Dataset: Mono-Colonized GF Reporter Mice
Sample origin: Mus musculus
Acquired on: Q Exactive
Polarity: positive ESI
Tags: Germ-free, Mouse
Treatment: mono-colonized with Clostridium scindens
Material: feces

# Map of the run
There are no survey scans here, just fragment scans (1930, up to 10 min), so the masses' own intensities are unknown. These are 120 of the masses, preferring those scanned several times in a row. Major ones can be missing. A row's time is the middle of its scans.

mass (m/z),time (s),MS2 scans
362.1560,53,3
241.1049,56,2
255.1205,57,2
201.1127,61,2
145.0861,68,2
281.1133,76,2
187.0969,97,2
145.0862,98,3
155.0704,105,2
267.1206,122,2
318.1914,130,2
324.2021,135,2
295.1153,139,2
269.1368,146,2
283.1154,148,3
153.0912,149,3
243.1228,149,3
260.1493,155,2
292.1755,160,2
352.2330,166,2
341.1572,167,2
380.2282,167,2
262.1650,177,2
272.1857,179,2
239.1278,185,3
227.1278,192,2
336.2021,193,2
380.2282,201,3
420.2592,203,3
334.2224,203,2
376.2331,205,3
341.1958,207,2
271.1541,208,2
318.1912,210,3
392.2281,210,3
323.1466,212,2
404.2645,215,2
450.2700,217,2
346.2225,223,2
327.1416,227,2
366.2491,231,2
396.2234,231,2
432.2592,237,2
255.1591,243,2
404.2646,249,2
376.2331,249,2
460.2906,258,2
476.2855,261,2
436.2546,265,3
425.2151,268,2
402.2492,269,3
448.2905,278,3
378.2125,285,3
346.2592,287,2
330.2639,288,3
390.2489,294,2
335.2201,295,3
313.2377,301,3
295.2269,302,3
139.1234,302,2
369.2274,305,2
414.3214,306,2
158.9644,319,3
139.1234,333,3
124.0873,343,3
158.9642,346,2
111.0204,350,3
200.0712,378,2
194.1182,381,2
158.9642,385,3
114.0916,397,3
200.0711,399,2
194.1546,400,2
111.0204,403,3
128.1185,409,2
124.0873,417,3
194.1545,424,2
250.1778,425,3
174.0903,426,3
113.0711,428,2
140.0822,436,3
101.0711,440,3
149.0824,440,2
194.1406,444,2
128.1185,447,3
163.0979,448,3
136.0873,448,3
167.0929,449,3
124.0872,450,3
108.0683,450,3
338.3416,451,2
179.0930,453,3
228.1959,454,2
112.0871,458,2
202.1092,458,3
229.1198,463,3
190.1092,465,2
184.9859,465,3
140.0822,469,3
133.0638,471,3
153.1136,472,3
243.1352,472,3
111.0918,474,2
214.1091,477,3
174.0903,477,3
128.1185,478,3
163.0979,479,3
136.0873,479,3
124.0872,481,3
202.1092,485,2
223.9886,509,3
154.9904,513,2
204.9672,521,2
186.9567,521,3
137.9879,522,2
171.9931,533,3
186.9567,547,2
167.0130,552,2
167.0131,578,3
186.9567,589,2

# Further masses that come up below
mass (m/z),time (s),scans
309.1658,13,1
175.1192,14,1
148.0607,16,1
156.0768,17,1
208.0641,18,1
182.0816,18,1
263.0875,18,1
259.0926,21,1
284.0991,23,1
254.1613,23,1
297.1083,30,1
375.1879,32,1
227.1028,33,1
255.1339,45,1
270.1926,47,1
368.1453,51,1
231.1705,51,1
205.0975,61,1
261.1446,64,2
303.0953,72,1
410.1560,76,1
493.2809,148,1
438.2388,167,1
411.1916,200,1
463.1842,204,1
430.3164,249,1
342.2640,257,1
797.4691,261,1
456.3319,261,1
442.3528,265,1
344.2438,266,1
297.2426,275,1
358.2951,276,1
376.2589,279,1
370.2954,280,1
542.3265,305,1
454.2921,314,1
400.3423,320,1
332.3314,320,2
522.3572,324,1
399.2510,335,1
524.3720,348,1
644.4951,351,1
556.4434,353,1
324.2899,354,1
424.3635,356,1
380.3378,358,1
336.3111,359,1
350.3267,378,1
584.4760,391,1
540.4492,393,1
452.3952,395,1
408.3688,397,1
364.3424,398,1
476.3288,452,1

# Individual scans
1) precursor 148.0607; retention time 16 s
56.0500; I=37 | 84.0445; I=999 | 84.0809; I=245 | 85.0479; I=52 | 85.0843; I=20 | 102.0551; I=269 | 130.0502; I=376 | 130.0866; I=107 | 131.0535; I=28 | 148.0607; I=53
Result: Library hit: glutamic acid; C5H9NO4; [M+H]+; NC(CCC(=O)O)C(=O)O. Belongs to Organic acids and derivatives / Carboxylic acids and derivatives.
Peak formulas, by exact mass:
56.0500: C3H6N+ (C2H4O4 lost)
84.0445: C4H6NO+ (CH2O2 + H2O lost)
102.0551: C4H8NO2+ (CH2O2 lost)
130.0502: C5H8NO3+ (H2O lost)
148.0607: C5H10NO4+ (precursor)

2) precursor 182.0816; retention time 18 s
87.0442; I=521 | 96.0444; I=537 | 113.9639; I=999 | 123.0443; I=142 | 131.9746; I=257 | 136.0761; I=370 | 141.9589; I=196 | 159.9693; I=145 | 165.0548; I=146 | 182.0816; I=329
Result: Tentatively Tyrosine, NC(Cc1ccc(O)cc1)C(=O)O (C9H11NO3, [M+H]+).
Ranked candidates for C9H11NO3 [M+H]+:
Tyrosine, NC(Cc1ccc(O)cc1)C(=O)O: 0.66
not listed: 0.34
Peak formulas, by exact mass:
87.0442: C4H7O2+ (C5H5NO lost)
96.0444: C5H6NO+ (C4H6O2 lost)
123.0443: C7H7O2+ (C2H5NO lost)
136.0761: C8H10NO+ (CH2O2 lost)
165.0548: C9H9O3+ (NH3 lost)
182.0816: C9H12NO3+ (precursor)

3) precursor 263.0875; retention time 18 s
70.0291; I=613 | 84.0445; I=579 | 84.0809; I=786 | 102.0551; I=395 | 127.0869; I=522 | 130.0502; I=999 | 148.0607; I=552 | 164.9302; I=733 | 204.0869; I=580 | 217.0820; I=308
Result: [M+H]+ of C9H14N2O7; a weak lead is Asp-Glu, NC(CC(=O)O)C(=O)NC(CCC(=O)O)C(=O)O or something close to it.
Peak formulas, by exact mass:
70.0291: C3H4NO+
84.0445: C4H6NO+
84.0809: C5H10N+
102.0551: C4H8NO2+
127.0869: C6H11N2O+
130.0502: C5H8NO3+
148.0607: C5H10NO4+
204.0869: C8H14NO5+ (CHNO2 lost)
217.0820: C8H13N2O5+ (CH2O2 lost)

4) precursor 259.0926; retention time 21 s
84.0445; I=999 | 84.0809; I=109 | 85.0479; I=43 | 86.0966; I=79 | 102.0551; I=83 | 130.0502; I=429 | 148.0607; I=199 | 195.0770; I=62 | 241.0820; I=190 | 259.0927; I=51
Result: [M+H-H2O]+ of C10H16N2O7; a weak lead is Glu-glu, NC(CCC(=O)O)C(=O)NC(CCC(=O)O)C(=O)O or something close to it. Class: Carboxylic acids and derivatives.
Peak formulas, by exact mass:
84.0445: C4H6NO+
84.0809: C5H10N+
86.0966: C5H12N+
102.0551: C4H8NO2+
130.0502: C5H8NO3+
148.0607: C5H10NO4+
195.0770: C9H11N2O3+ (CH2O2 + H2O lost)
241.0820: C10H13N2O5+ (H2O lost)
259.0927: C10H15N2O6+ (precursor)

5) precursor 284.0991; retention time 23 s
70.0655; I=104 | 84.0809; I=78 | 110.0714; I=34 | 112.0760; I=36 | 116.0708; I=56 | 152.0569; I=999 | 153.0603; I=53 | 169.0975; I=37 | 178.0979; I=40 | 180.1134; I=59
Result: Tentatively Guanosine, Nc1nc2c(ncn2C2OC(CO)C(O)C2O)c(=O)[nH]1 (C10H13N5O5, [M+H]+). Class: Purine nucleosides.
Ranked candidates for C10H13N5O5 [M+H]+:
Guanosine, Nc1nc2c(ncn2C2OC(CO)C(O)C2O)c(=O)[nH]1: 0.65
not listed: 0.35
Peak formulas, by exact mass:
70.0655: C4H8N+
84.0809: C5H10N+
116.0708: C5H10NO2+
152.0569: C5H6N5O+
180.1134: C9H14N3O+

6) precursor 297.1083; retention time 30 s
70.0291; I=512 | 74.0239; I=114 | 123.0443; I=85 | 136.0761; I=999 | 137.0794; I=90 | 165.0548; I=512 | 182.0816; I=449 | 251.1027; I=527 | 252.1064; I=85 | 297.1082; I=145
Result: Tentatively NC(CC(=O)NC(Cc1ccc(O)cc1)C(=O)O)C(=O)O (C13H16N2O6, [M+H]+).
Ranked candidates for C13H16N2O6 [M+H]+:
NC(CC(=O)NC(Cc1ccc(O)cc1)C(=O)O)C(=O)O: 0.62
Aspartyltyrosine, NC(CC(=O)O)C(=O)NC(Cc1ccc(O)cc1)C(=O)O: 0.09
not listed: 0.29
Peak formulas, by exact mass:
70.0291: C3H4NO+
74.0239: C2H4NO2+
123.0443: C7H7O2+
136.0761: C8H10NO+
165.0548: C9H9O3+
182.0816: C9H12NO3+
251.1027: C12H15N2O4+ (CH2O2 lost)
297.1082: C13H17N2O6+ (precursor)

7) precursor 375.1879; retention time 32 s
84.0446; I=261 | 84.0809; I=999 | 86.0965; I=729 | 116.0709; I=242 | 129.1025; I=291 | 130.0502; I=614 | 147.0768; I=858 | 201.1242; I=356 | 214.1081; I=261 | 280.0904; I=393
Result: [M+H]+ of C15H26N4O7; a weak lead is Leu-Asp-Gln, CC(C)CC(N)C(=O)NC(CC(=O)O)C(=O)NC(CCC(N)=O)C(=O)O or something close to it.
Peak formulas, by exact mass:
84.0446: C4H6NO+
84.0809: C5H10N+
86.0965: C5H12N+
116.0709: C5H10NO2+
129.1025: C6H13N2O+
130.0502: C5H8NO3+
147.0768: C5H11N2O3+
201.1242: C9H17N2O3+
214.1081: C10H16NO4+

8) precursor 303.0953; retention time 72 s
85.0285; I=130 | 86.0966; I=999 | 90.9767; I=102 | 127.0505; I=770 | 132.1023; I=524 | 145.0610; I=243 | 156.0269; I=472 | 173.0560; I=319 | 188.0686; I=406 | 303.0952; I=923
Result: [M+Na]+ of C13H16N2O5; a weak lead is Asp-Phe, NC(CC(=O)O)C(=O)NC(Cc1ccccc1)C(=O)O or something close to it. Class: Carboxylic acids and derivatives.
Peak formulas, by exact mass:
85.0285: C4H5O2+
86.0966: C5H12N+
127.0505: C5H7N2O2+
145.0610: C5H9N2O3+
156.0269: C4H7NNaO4+
173.0560: C6H9N2O4+
188.0686: C9H11NNaO2+
303.0952: C13H16N2NaO5+ (precursor)

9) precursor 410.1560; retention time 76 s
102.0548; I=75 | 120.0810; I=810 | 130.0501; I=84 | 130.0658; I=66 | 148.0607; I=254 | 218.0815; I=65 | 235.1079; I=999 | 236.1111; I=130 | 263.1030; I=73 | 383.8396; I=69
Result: [M+H]+ of C18H23N3O8; a weak lead is Asp-Phe-Glu, NC(CC(=O)O)C(=O)NC(Cc1ccccc1)C(=O)NC(CCC(=O)O)C(=O)O or something close to it.
Peak formulas, by exact mass:
102.0548: C4H8NO2+
120.0810: C8H10N+
130.0501: C5H8NO3+
130.0658: C9H8N+
148.0607: C5H10NO4+
218.0815: C12H12NO3+
235.1079: C12H15N2O3+
263.1030: C13H15N2O4+

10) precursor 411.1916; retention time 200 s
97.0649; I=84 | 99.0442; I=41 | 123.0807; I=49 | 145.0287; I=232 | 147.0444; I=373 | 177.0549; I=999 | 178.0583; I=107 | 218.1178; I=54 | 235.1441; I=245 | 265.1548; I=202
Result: Tentatively COc1cc(C=CC(=O)NCCCCNC(=O)C=Cc2ccc(O)cc2)ccc1O (C23H26N2O5, [M+H]+). Class: Cinnamic acids and derivatives.
Ranked candidates for C23H26N2O5 [M+H]+:
COc1cc(C=CC(=O)NCCCCNC(=O)C=Cc2ccc(O)cc2)ccc1O: 0.70
Coumaroyl feruloylputrescine, COc1cc(C=CC(=O)N(CCCCN)C(=O)C=Cc2ccc(O)cc2)ccc1O: 0.04
not listed: 0.26
Peak formulas, by exact mass:
97.0649: C6H9O+
99.0442: C5H7O2+
145.0287: C9H5O2+
147.0444: C9H7O2+
177.0549: C10H9O3+
218.1178: C13H16NO2+
235.1441: C13H19N2O2+
265.1548: C14H21N2O3+

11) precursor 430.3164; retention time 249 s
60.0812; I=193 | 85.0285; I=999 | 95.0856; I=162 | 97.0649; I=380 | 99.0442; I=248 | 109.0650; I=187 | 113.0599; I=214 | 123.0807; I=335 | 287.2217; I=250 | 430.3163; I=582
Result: CAR 16:1;O2, C23H43NO6, [M+H]+; acylcarnitine by its class-specific fragments. Only the carbons, unsaturation and extra oxygens of the chain are known.
Peak formulas, by exact mass:
60.0812: C3H10N+
85.0285: C4H5O2+
95.0856: C7H11+
97.0649: C6H9O+
99.0442: C5H7O2+
109.0650: C7H9O+
113.0599: C6H9O2+
287.2217: C16H31O4+
430.3163: C23H44NO6+ (precursor)

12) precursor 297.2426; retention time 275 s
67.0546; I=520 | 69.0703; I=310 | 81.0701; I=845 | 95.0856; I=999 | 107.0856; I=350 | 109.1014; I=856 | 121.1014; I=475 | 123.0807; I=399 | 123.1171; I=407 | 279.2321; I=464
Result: A weak lead: FA 18:1;O2, C18H34O4, [M+H-H2O]+.
Peak formulas, by exact mass:
67.0546: C5H7+
69.0703: C5H9+
81.0701: C6H9+
95.0856: C7H11+
107.0856: C8H11+
109.1014: C8H13+
123.1171: C9H15+
279.2321: C18H31O2+ (H2O lost)

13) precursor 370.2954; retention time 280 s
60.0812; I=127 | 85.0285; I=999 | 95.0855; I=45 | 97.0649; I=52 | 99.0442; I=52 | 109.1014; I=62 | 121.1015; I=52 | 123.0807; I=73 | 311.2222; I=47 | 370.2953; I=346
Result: Level 3: CAR 14:1 | C21H39NO4 | [M+H]+. Double-bond position and branching are not determined.
Peak formulas, by exact mass:
60.0812: C3H10N+
85.0285: C4H5O2+
95.0855: C7H11+
97.0649: C6H9O+
99.0442: C5H7O2+
109.1014: C8H13+
311.2222: C18H31O4+ (C3H9N lost)
370.2953: C21H40NO4+ (precursor)

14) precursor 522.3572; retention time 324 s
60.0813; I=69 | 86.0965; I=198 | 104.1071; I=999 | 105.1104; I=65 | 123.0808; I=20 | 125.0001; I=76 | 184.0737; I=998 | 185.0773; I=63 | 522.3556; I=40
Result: Lipid: LPC 18:1 (C26H52NO7P, [M+H]+).
Peak formulas, by exact mass:
60.0813: C3H10N+
86.0965: C5H12N+
104.1071: C5H14NO+
125.0001: C2H6O4P+
184.0737: C5H15NO4P+
522.3556: C26H53NO7P+ (precursor)

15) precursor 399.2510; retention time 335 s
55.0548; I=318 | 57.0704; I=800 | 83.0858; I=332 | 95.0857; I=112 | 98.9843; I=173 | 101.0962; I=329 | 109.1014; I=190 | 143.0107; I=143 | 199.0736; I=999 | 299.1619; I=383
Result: C18H39O7P, seen as [M+H]+; assigned to Tri(butoxyethyl)phosphate, CCCCOCCOP(=O)(OCCOCCCC)OCCOCCCC. Class: Organic phosphoric acids and derivatives.
Ranked candidates for C18H39O7P [M+H]+:
Tri(butoxyethyl)phosphate, CCCCOCCOP(=O)(OCCOCCCC)OCCOCCCC: 0.93
not listed: 0.07
Peak formulas, by exact mass:
55.0548: C4H7+
57.0704: C4H9+ (*CCCC)
83.0858: C6H11+
95.0857: C7H11+
98.9843: H4O4P+
101.0962: C6H13O+ (*CCOCCCC)
109.1014: C8H13+
143.0107: C2H8O5P+
199.0736: C6H16O5P+
299.1619: C12H28O6P+ (*OP(=O)(OCCOCCCC)OCCOCCCC)

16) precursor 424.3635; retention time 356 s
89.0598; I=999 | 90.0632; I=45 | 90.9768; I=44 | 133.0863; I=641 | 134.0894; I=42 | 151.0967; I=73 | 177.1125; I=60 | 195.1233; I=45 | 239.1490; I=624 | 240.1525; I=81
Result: Likely Laureth-5, CCCCCCCCCCCCOCCOCCOCCOCCOCCO or a close isomer (C22H46O6, [M+NH4]+). Class: Organooxygen compounds.
Ranked candidates for C22H46O6 [M+NH4]+:
Laureth-5, CCCCCCCCCCCCOCCOCCOCCOCCOCCO: 0.49
CCCCCCCCCCC(C)OCCOCCOCCOCCOCCO: 0.17
CCCCCCCCCC(CC)OCCOCCOCCOCCOCCO: 0.09
CCCCCCCC(CCCC)OCCOCCOCCOCCOCCO: 0.04
not listed: 0.21
Peak formulas, by exact mass:
151.0967: C6H15O4+
195.1233: C8H19O5+
239.1490: C10H23O6+

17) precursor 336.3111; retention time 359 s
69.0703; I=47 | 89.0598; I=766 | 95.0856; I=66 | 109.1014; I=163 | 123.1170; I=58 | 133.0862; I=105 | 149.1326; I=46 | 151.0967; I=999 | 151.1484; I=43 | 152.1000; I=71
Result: [M+NH4]+ of C18H38O4; a weak lead is Triethylene Glycol Monododecyl Ether, CCCCCCCCCCCCOCCOCCOCCO or something close to it. Class: Organooxygen compounds.
Peak formulas, by exact mass:
69.0703: C5H9+
95.0856: C7H11+
109.1014: C8H13+
123.1170: C9H15+
149.1326: C11H17+
151.0967: C6H15O4+
151.1484: C11H19+

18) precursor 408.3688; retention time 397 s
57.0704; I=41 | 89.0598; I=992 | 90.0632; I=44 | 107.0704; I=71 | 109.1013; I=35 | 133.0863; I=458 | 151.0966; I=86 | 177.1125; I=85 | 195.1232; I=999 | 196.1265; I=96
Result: [M+NH4]+ of C22H46O5; a weak lead is 2-[2-[2-(2-tetradecoxyethoxy)ethoxy]ethoxy]ethanol, CCCCCCCCCCCCCCOCCOCCOCCOCCO or something close to it. Class: Organooxygen compounds.
Peak formulas, by exact mass:
57.0704: C4H9+
107.0704: C4H11O3+
151.0966: C6H15O4+
195.1232: C8H19O5+

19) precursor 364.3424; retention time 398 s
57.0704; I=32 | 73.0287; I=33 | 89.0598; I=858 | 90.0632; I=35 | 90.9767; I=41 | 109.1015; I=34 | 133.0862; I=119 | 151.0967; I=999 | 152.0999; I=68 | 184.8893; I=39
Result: [M+NH4]+ of C20H42O4; a weak lead is 2-[2-(2-tetradecoxyethoxy)ethoxy]ethanol, CCCCCCCCCCCCCCOCCOCCOCCO or something close to it. Class: Organooxygen compounds.
Peak formulas, by exact mass:
151.0967: C6H15O4+

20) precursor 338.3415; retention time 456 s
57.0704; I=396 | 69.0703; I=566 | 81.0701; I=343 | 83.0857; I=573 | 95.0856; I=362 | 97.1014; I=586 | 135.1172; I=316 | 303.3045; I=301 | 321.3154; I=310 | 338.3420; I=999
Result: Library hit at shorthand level: FA 22:1 amide | C22H43NO | [M+H]+. The chain is known only by its carbons and double bonds. Belongs to fatty acid amide.
Peak formulas, by exact mass:
57.0704: C4H9+
69.0703: C5H9+
81.0701: C6H9+
83.0857: C6H11+
95.0856: C7H11+
97.1014: C7H13+
135.1172: C10H15+
303.3045: C22H39+ (H2O + NH3 lost)
321.3154: C22H41O+ (NH3 lost)
338.3420: C22H44NO+ (precursor)

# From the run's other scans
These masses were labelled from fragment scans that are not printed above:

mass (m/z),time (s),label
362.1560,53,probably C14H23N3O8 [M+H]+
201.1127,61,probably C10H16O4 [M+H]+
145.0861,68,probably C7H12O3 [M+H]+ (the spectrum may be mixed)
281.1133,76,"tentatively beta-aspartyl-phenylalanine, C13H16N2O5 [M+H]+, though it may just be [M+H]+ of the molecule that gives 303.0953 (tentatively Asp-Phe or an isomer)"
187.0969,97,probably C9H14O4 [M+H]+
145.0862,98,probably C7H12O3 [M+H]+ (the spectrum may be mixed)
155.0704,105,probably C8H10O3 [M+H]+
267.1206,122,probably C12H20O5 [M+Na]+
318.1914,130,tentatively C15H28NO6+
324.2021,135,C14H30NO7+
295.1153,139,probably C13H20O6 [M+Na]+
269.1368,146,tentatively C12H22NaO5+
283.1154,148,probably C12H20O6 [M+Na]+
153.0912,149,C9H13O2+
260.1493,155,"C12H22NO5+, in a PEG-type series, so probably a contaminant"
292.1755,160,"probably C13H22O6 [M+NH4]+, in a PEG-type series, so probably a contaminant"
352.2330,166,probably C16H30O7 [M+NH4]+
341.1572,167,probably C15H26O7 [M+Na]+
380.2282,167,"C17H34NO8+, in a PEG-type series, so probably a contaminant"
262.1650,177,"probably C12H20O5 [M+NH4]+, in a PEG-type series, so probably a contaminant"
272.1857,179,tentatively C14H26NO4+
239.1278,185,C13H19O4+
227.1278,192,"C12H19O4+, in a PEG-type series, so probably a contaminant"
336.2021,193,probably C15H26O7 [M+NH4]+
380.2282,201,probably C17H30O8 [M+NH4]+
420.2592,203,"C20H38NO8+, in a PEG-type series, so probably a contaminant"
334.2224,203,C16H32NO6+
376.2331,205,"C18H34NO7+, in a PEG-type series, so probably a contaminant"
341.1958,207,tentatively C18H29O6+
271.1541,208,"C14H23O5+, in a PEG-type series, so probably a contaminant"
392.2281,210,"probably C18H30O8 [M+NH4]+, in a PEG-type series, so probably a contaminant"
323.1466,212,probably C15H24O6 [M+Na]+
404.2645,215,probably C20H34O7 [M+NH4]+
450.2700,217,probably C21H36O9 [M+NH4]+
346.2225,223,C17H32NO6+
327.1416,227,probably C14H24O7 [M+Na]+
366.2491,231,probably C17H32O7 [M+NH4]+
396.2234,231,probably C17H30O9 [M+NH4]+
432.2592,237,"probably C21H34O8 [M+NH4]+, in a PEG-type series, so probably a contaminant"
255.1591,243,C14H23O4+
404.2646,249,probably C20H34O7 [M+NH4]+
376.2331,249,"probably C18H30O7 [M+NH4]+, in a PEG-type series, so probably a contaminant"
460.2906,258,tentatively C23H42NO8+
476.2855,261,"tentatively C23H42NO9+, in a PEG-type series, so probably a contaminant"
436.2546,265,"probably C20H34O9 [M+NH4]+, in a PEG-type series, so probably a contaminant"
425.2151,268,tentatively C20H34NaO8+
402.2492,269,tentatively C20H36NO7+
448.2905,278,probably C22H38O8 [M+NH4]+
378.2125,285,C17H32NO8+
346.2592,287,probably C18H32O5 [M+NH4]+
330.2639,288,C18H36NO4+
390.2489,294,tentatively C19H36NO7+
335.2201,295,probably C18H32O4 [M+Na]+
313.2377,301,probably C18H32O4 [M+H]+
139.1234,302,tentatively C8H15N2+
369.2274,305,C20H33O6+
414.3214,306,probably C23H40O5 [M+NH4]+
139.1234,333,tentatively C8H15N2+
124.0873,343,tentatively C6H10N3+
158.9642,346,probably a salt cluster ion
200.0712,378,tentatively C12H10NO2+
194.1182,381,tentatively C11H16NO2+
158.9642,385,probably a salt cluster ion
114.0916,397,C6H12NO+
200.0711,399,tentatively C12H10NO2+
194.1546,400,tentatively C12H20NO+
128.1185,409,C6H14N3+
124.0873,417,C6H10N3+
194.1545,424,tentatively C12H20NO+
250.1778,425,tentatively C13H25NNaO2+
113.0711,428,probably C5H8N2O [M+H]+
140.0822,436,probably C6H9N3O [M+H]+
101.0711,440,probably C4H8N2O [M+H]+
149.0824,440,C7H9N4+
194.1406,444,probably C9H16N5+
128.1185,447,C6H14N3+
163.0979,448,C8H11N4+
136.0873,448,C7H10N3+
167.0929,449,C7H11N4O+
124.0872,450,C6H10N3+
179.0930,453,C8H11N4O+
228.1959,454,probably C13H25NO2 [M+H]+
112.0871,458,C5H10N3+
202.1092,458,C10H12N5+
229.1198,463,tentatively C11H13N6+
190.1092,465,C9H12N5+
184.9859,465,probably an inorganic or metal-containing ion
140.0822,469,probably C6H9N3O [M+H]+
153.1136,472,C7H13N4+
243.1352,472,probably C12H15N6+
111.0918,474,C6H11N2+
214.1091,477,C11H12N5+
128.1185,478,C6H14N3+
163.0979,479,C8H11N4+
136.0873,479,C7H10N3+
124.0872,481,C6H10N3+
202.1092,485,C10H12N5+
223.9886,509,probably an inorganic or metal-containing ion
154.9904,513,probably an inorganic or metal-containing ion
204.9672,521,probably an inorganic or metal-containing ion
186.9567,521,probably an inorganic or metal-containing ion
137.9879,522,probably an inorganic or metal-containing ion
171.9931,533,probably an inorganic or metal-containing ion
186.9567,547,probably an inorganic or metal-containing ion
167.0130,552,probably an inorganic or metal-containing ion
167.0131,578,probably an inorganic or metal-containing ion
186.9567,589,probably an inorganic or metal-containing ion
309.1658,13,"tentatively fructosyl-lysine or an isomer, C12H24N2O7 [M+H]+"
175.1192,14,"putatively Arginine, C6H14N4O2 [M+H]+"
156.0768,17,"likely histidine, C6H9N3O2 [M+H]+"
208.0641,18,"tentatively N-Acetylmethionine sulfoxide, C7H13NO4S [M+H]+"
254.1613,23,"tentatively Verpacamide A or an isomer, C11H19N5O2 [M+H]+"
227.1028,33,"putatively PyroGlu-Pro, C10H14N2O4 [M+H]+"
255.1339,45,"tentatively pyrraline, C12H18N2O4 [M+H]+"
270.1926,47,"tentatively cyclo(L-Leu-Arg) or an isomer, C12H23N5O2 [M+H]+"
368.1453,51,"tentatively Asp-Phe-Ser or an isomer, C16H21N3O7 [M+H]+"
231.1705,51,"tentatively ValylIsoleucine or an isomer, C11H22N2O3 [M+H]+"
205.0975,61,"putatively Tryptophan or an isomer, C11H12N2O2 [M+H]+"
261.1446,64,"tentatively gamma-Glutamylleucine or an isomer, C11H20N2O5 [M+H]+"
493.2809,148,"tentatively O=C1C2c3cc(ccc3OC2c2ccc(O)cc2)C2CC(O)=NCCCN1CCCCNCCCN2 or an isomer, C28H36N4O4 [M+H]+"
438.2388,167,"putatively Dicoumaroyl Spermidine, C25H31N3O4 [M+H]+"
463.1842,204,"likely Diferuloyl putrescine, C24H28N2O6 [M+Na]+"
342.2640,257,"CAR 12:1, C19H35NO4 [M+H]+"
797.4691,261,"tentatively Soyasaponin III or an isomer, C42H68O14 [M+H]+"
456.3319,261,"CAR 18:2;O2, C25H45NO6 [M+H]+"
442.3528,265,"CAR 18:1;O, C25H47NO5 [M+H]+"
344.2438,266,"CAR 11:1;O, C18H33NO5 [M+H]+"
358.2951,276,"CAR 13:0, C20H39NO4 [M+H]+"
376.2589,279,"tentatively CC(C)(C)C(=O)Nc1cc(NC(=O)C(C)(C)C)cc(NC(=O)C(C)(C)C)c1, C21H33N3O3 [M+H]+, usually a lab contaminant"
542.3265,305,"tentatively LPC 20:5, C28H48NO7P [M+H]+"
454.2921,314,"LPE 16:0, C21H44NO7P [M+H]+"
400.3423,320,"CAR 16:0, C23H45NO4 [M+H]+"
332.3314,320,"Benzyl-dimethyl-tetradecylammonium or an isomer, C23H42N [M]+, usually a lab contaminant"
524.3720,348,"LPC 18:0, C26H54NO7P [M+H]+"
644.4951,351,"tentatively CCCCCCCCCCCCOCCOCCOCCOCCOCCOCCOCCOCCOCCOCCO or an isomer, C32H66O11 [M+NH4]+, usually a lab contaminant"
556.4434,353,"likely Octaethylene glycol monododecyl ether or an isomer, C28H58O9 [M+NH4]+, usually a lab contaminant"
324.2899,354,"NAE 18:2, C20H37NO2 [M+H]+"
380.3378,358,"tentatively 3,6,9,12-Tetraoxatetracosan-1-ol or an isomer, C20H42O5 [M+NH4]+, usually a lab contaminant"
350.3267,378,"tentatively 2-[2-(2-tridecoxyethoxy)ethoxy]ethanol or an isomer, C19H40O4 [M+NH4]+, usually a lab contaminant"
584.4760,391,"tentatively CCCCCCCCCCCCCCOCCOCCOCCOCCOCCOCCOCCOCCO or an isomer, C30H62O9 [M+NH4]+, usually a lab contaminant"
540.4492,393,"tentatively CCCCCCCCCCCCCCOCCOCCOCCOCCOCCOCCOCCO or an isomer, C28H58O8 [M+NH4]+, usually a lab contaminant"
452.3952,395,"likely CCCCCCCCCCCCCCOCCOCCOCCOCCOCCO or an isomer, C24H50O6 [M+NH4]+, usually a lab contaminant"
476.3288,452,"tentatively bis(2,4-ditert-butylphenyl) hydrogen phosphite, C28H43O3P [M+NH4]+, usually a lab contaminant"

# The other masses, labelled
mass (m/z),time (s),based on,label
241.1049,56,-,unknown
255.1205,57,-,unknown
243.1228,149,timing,probably [M+H-H2O]+ of the molecule that gives 283.1154 (C12H20O6)
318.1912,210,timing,probably [M+NH4]+ of the molecule that gives 323.1466 (C15H24O6)
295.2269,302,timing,probably [M+H-H2O]+ of the molecule that gives 313.2377 (C18H32O4)
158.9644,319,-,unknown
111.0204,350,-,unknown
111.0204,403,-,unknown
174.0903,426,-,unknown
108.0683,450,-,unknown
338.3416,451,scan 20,"putatively FA 22:1 amide, C22H43NO [M+H]+, usually a lab contaminant"
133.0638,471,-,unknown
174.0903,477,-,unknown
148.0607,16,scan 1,"putatively glutamic acid, C5H9NO4 [M+H]+"
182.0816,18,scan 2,"tentatively Tyrosine, C9H11NO3 [M+H]+"
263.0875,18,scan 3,"tentatively Asp-Glu or an isomer, C9H14N2O7 [M+H]+"
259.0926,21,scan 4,"tentatively Glu-glu or an isomer, C10H16N2O7 [M+H-H2O]+"
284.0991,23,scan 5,"tentatively Guanosine, C10H13N5O5 [M+H]+"
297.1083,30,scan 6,"tentatively NC(CC(=O)NC(Cc1ccc(O)cc1)C(=O)O)C(=O)O, C13H16N2O6 [M+H]+"
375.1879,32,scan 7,"tentatively Leu-Asp-Gln or an isomer, C15H26N4O7 [M+H]+"
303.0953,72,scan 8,"tentatively Asp-Phe or an isomer, C13H16N2O5 [M+Na]+"
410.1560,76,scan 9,"tentatively Asp-Phe-Glu or an isomer, C18H23N3O8 [M+H]+"
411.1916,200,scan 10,"tentatively COc1cc(C=CC(=O)NCCCCNC(=O)C=Cc2ccc(O)cc2)ccc1O, C23H26N2O5 [M+H]+"
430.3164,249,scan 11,"CAR 16:1;O2, C23H43NO6 [M+H]+"
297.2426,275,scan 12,"tentatively FA 18:1;O2, C18H34O4 [M+H-H2O]+"
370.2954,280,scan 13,"CAR 14:1, C21H39NO4 [M+H]+"
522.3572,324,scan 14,"LPC 18:1, C26H52NO7P [M+H]+"
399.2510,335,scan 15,"Tri(butoxyethyl)phosphate, C18H39O7P [M+H]+, usually a lab contaminant"
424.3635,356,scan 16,"likely Laureth-5 or an isomer, C22H46O6 [M+NH4]+, usually a lab contaminant"
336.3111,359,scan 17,"tentatively Triethylene Glycol Monododecyl Ether or an isomer, C18H38O4 [M+NH4]+, usually a lab contaminant"
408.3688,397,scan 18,"tentatively 2-[2-[2-(2-tetradecoxyethoxy)ethoxy]ethoxy]ethanol or an isomer, C22H46O5 [M+NH4]+, usually a lab contaminant"
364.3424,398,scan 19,"tentatively 2-[2-(2-tetradecoxyethoxy)ethoxy]ethanol or an isomer, C20H42O4 [M+NH4]+, usually a lab contaminant"

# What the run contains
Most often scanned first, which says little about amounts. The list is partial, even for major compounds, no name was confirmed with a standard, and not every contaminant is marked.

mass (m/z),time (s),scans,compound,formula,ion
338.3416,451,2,"putatively FA 22:1 amide, usually a lab contaminant",C22H43NO,[M+H]+
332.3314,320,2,"Benzyl-dimethyl-tetradecylammonium or an isomer, usually a lab contaminant",C23H42N,[M]+
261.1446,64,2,tentatively gamma-Glutamylleucine or an isomer,C11H20N2O5,[M+H]+
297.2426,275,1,tentatively FA 18:1;O2,C18H34O4,[M+H-H2O]+
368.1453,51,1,tentatively Asp-Phe-Ser or an isomer,C16H21N3O7,[M+H]+
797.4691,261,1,tentatively Soyasaponin III or an isomer,C42H68O14,[M+H]+
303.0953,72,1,tentatively Asp-Phe or an isomer,C13H16N2O5,[M+Na]+
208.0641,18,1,tentatively N-Acetylmethionine sulfoxide,C7H13NO4S,[M+H]+
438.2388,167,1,putatively Dicoumaroyl Spermidine,C25H31N3O4,[M+H]+
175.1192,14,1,putatively Arginine,C6H14N4O2,[M+H]+
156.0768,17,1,likely histidine,C6H9N3O2,[M+H]+
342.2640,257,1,CAR 12:1,C19H35NO4,[M+H]+
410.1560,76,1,tentatively Asp-Phe-Glu or an isomer,C18H23N3O8,[M+H]+
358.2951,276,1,CAR 13:0,C20H39NO4,[M+H]+
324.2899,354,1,NAE 18:2,C20H37NO2,[M+H]+
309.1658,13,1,tentatively fructosyl-lysine or an isomer,C12H24N2O7,[M+H]+
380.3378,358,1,"tentatively 3,6,9,12-Tetraoxatetracosan-1-ol or an isomer, usually a lab contaminant",C20H42O5,[M+NH4]+
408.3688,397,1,"tentatively 2-[2-[2-(2-tetradecoxyethoxy)ethoxy]ethoxy]ethanol or an isomer, usually a lab contaminant",C22H46O5,[M+NH4]+
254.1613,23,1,tentatively Verpacamide A or an isomer,C11H19N5O2,[M+H]+
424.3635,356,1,"likely Laureth-5 or an isomer, usually a lab contaminant",C22H46O6,[M+NH4]+
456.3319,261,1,CAR 18:2;O2,C25H45NO6,[M+H]+
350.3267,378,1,"tentatively 2-[2-(2-tridecoxyethoxy)ethoxy]ethanol or an isomer, usually a lab contaminant",C19H40O4,[M+NH4]+
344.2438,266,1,CAR 11:1;O,C18H33NO5,[M+H]+
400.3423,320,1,CAR 16:0,C23H45NO4,[M+H]+
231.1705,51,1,tentatively ValylIsoleucine or an isomer,C11H22N2O3,[M+H]+
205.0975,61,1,putatively Tryptophan or an isomer,C11H12N2O2,[M+H]+
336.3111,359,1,"tentatively Triethylene Glycol Monododecyl Ether or an isomer, usually a lab contaminant",C18H38O4,[M+NH4]+
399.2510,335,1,"Tri(butoxyethyl)phosphate, usually a lab contaminant",C18H39O7P,[M+H]+
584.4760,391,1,"tentatively CCCCCCCCCCCCCCOCCOCCOCCOCCOCCOCCOCCOCCO or an isomer, usually a lab contaminant",C30H62O9,[M+NH4]+
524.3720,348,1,LPC 18:0,C26H54NO7P,[M+H]+
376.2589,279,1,"tentatively CC(C)(C)C(=O)Nc1cc(NC(=O)C(C)(C)C)cc(NC(=O)C(C)(C)C)c1, usually a lab contaminant",C21H33N3O3,[M+H]+
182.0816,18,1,tentatively Tyrosine,C9H11NO3,[M+H]+
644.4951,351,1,"tentatively CCCCCCCCCCCCOCCOCCOCCOCCOCCOCCOCCOCCOCCOCCO or an isomer, usually a lab contaminant",C32H66O11,[M+NH4]+
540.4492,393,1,"tentatively CCCCCCCCCCCCCCOCCOCCOCCOCCOCCOCCOCCO or an isomer, usually a lab contaminant",C28H58O8,[M+NH4]+
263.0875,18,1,tentatively Asp-Glu or an isomer,C9H14N2O7,[M+H]+
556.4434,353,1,"likely Octaethylene glycol monododecyl ether or an isomer, usually a lab contaminant",C28H58O9,[M+NH4]+
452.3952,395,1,"likely CCCCCCCCCCCCCCOCCOCCOCCOCCOCCO or an isomer, usually a lab contaminant",C24H50O6,[M+NH4]+
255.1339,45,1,tentatively pyrraline,C12H18N2O4,[M+H]+
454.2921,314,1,LPE 16:0,C21H44NO7P,[M+H]+
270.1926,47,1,tentatively cyclo(L-Leu-Arg) or an isomer,C12H23N5O2,[M+H]+
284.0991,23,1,tentatively Guanosine,C10H13N5O5,[M+H]+
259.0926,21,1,tentatively Glu-glu or an isomer,C10H16N2O7,[M+H-H2O]+
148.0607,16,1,putatively glutamic acid,C5H9NO4,[M+H]+
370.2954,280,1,CAR 14:1,C21H39NO4,[M+H]+
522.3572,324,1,LPC 18:1,C26H52NO7P,[M+H]+
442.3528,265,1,CAR 18:1;O,C25H47NO5,[M+H]+
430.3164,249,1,CAR 16:1;O2,C23H43NO6,[M+H]+
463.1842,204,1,likely Diferuloyl putrescine,C24H28N2O6,[M+Na]+
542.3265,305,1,tentatively LPC 20:5,C28H48NO7P,[M+H]+
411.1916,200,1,tentatively COc1cc(C=CC(=O)NCCCCNC(=O)C=Cc2ccc(O)cc2)ccc1O,C23H26N2O5,[M+H]+
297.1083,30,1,tentatively NC(CC(=O)NC(Cc1ccc(O)cc1)C(=O)O)C(=O)O,C13H16N2O6,[M+H]+
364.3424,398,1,"tentatively 2-[2-(2-tetradecoxyethoxy)ethoxy]ethanol or an isomer, usually a lab contaminant",C20H42O4,[M+NH4]+
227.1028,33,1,putatively PyroGlu-Pro,C10H14N2O4,[M+H]+
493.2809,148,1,tentatively O=C1C2c3cc(ccc3OC2c2ccc(O)cc2)C2CC(O)=NCCCN1CCCCNCCCN2 or an isomer,C28H36N4O4,[M+H]+
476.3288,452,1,"tentatively bis(2,4-ditert-butylphenyl) hydrogen phosphite, usually a lab contaminant",C28H43O3P,[M+NH4]+
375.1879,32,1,tentatively Leu-Asp-Gln or an isomer,C15H26N4O7,[M+H]+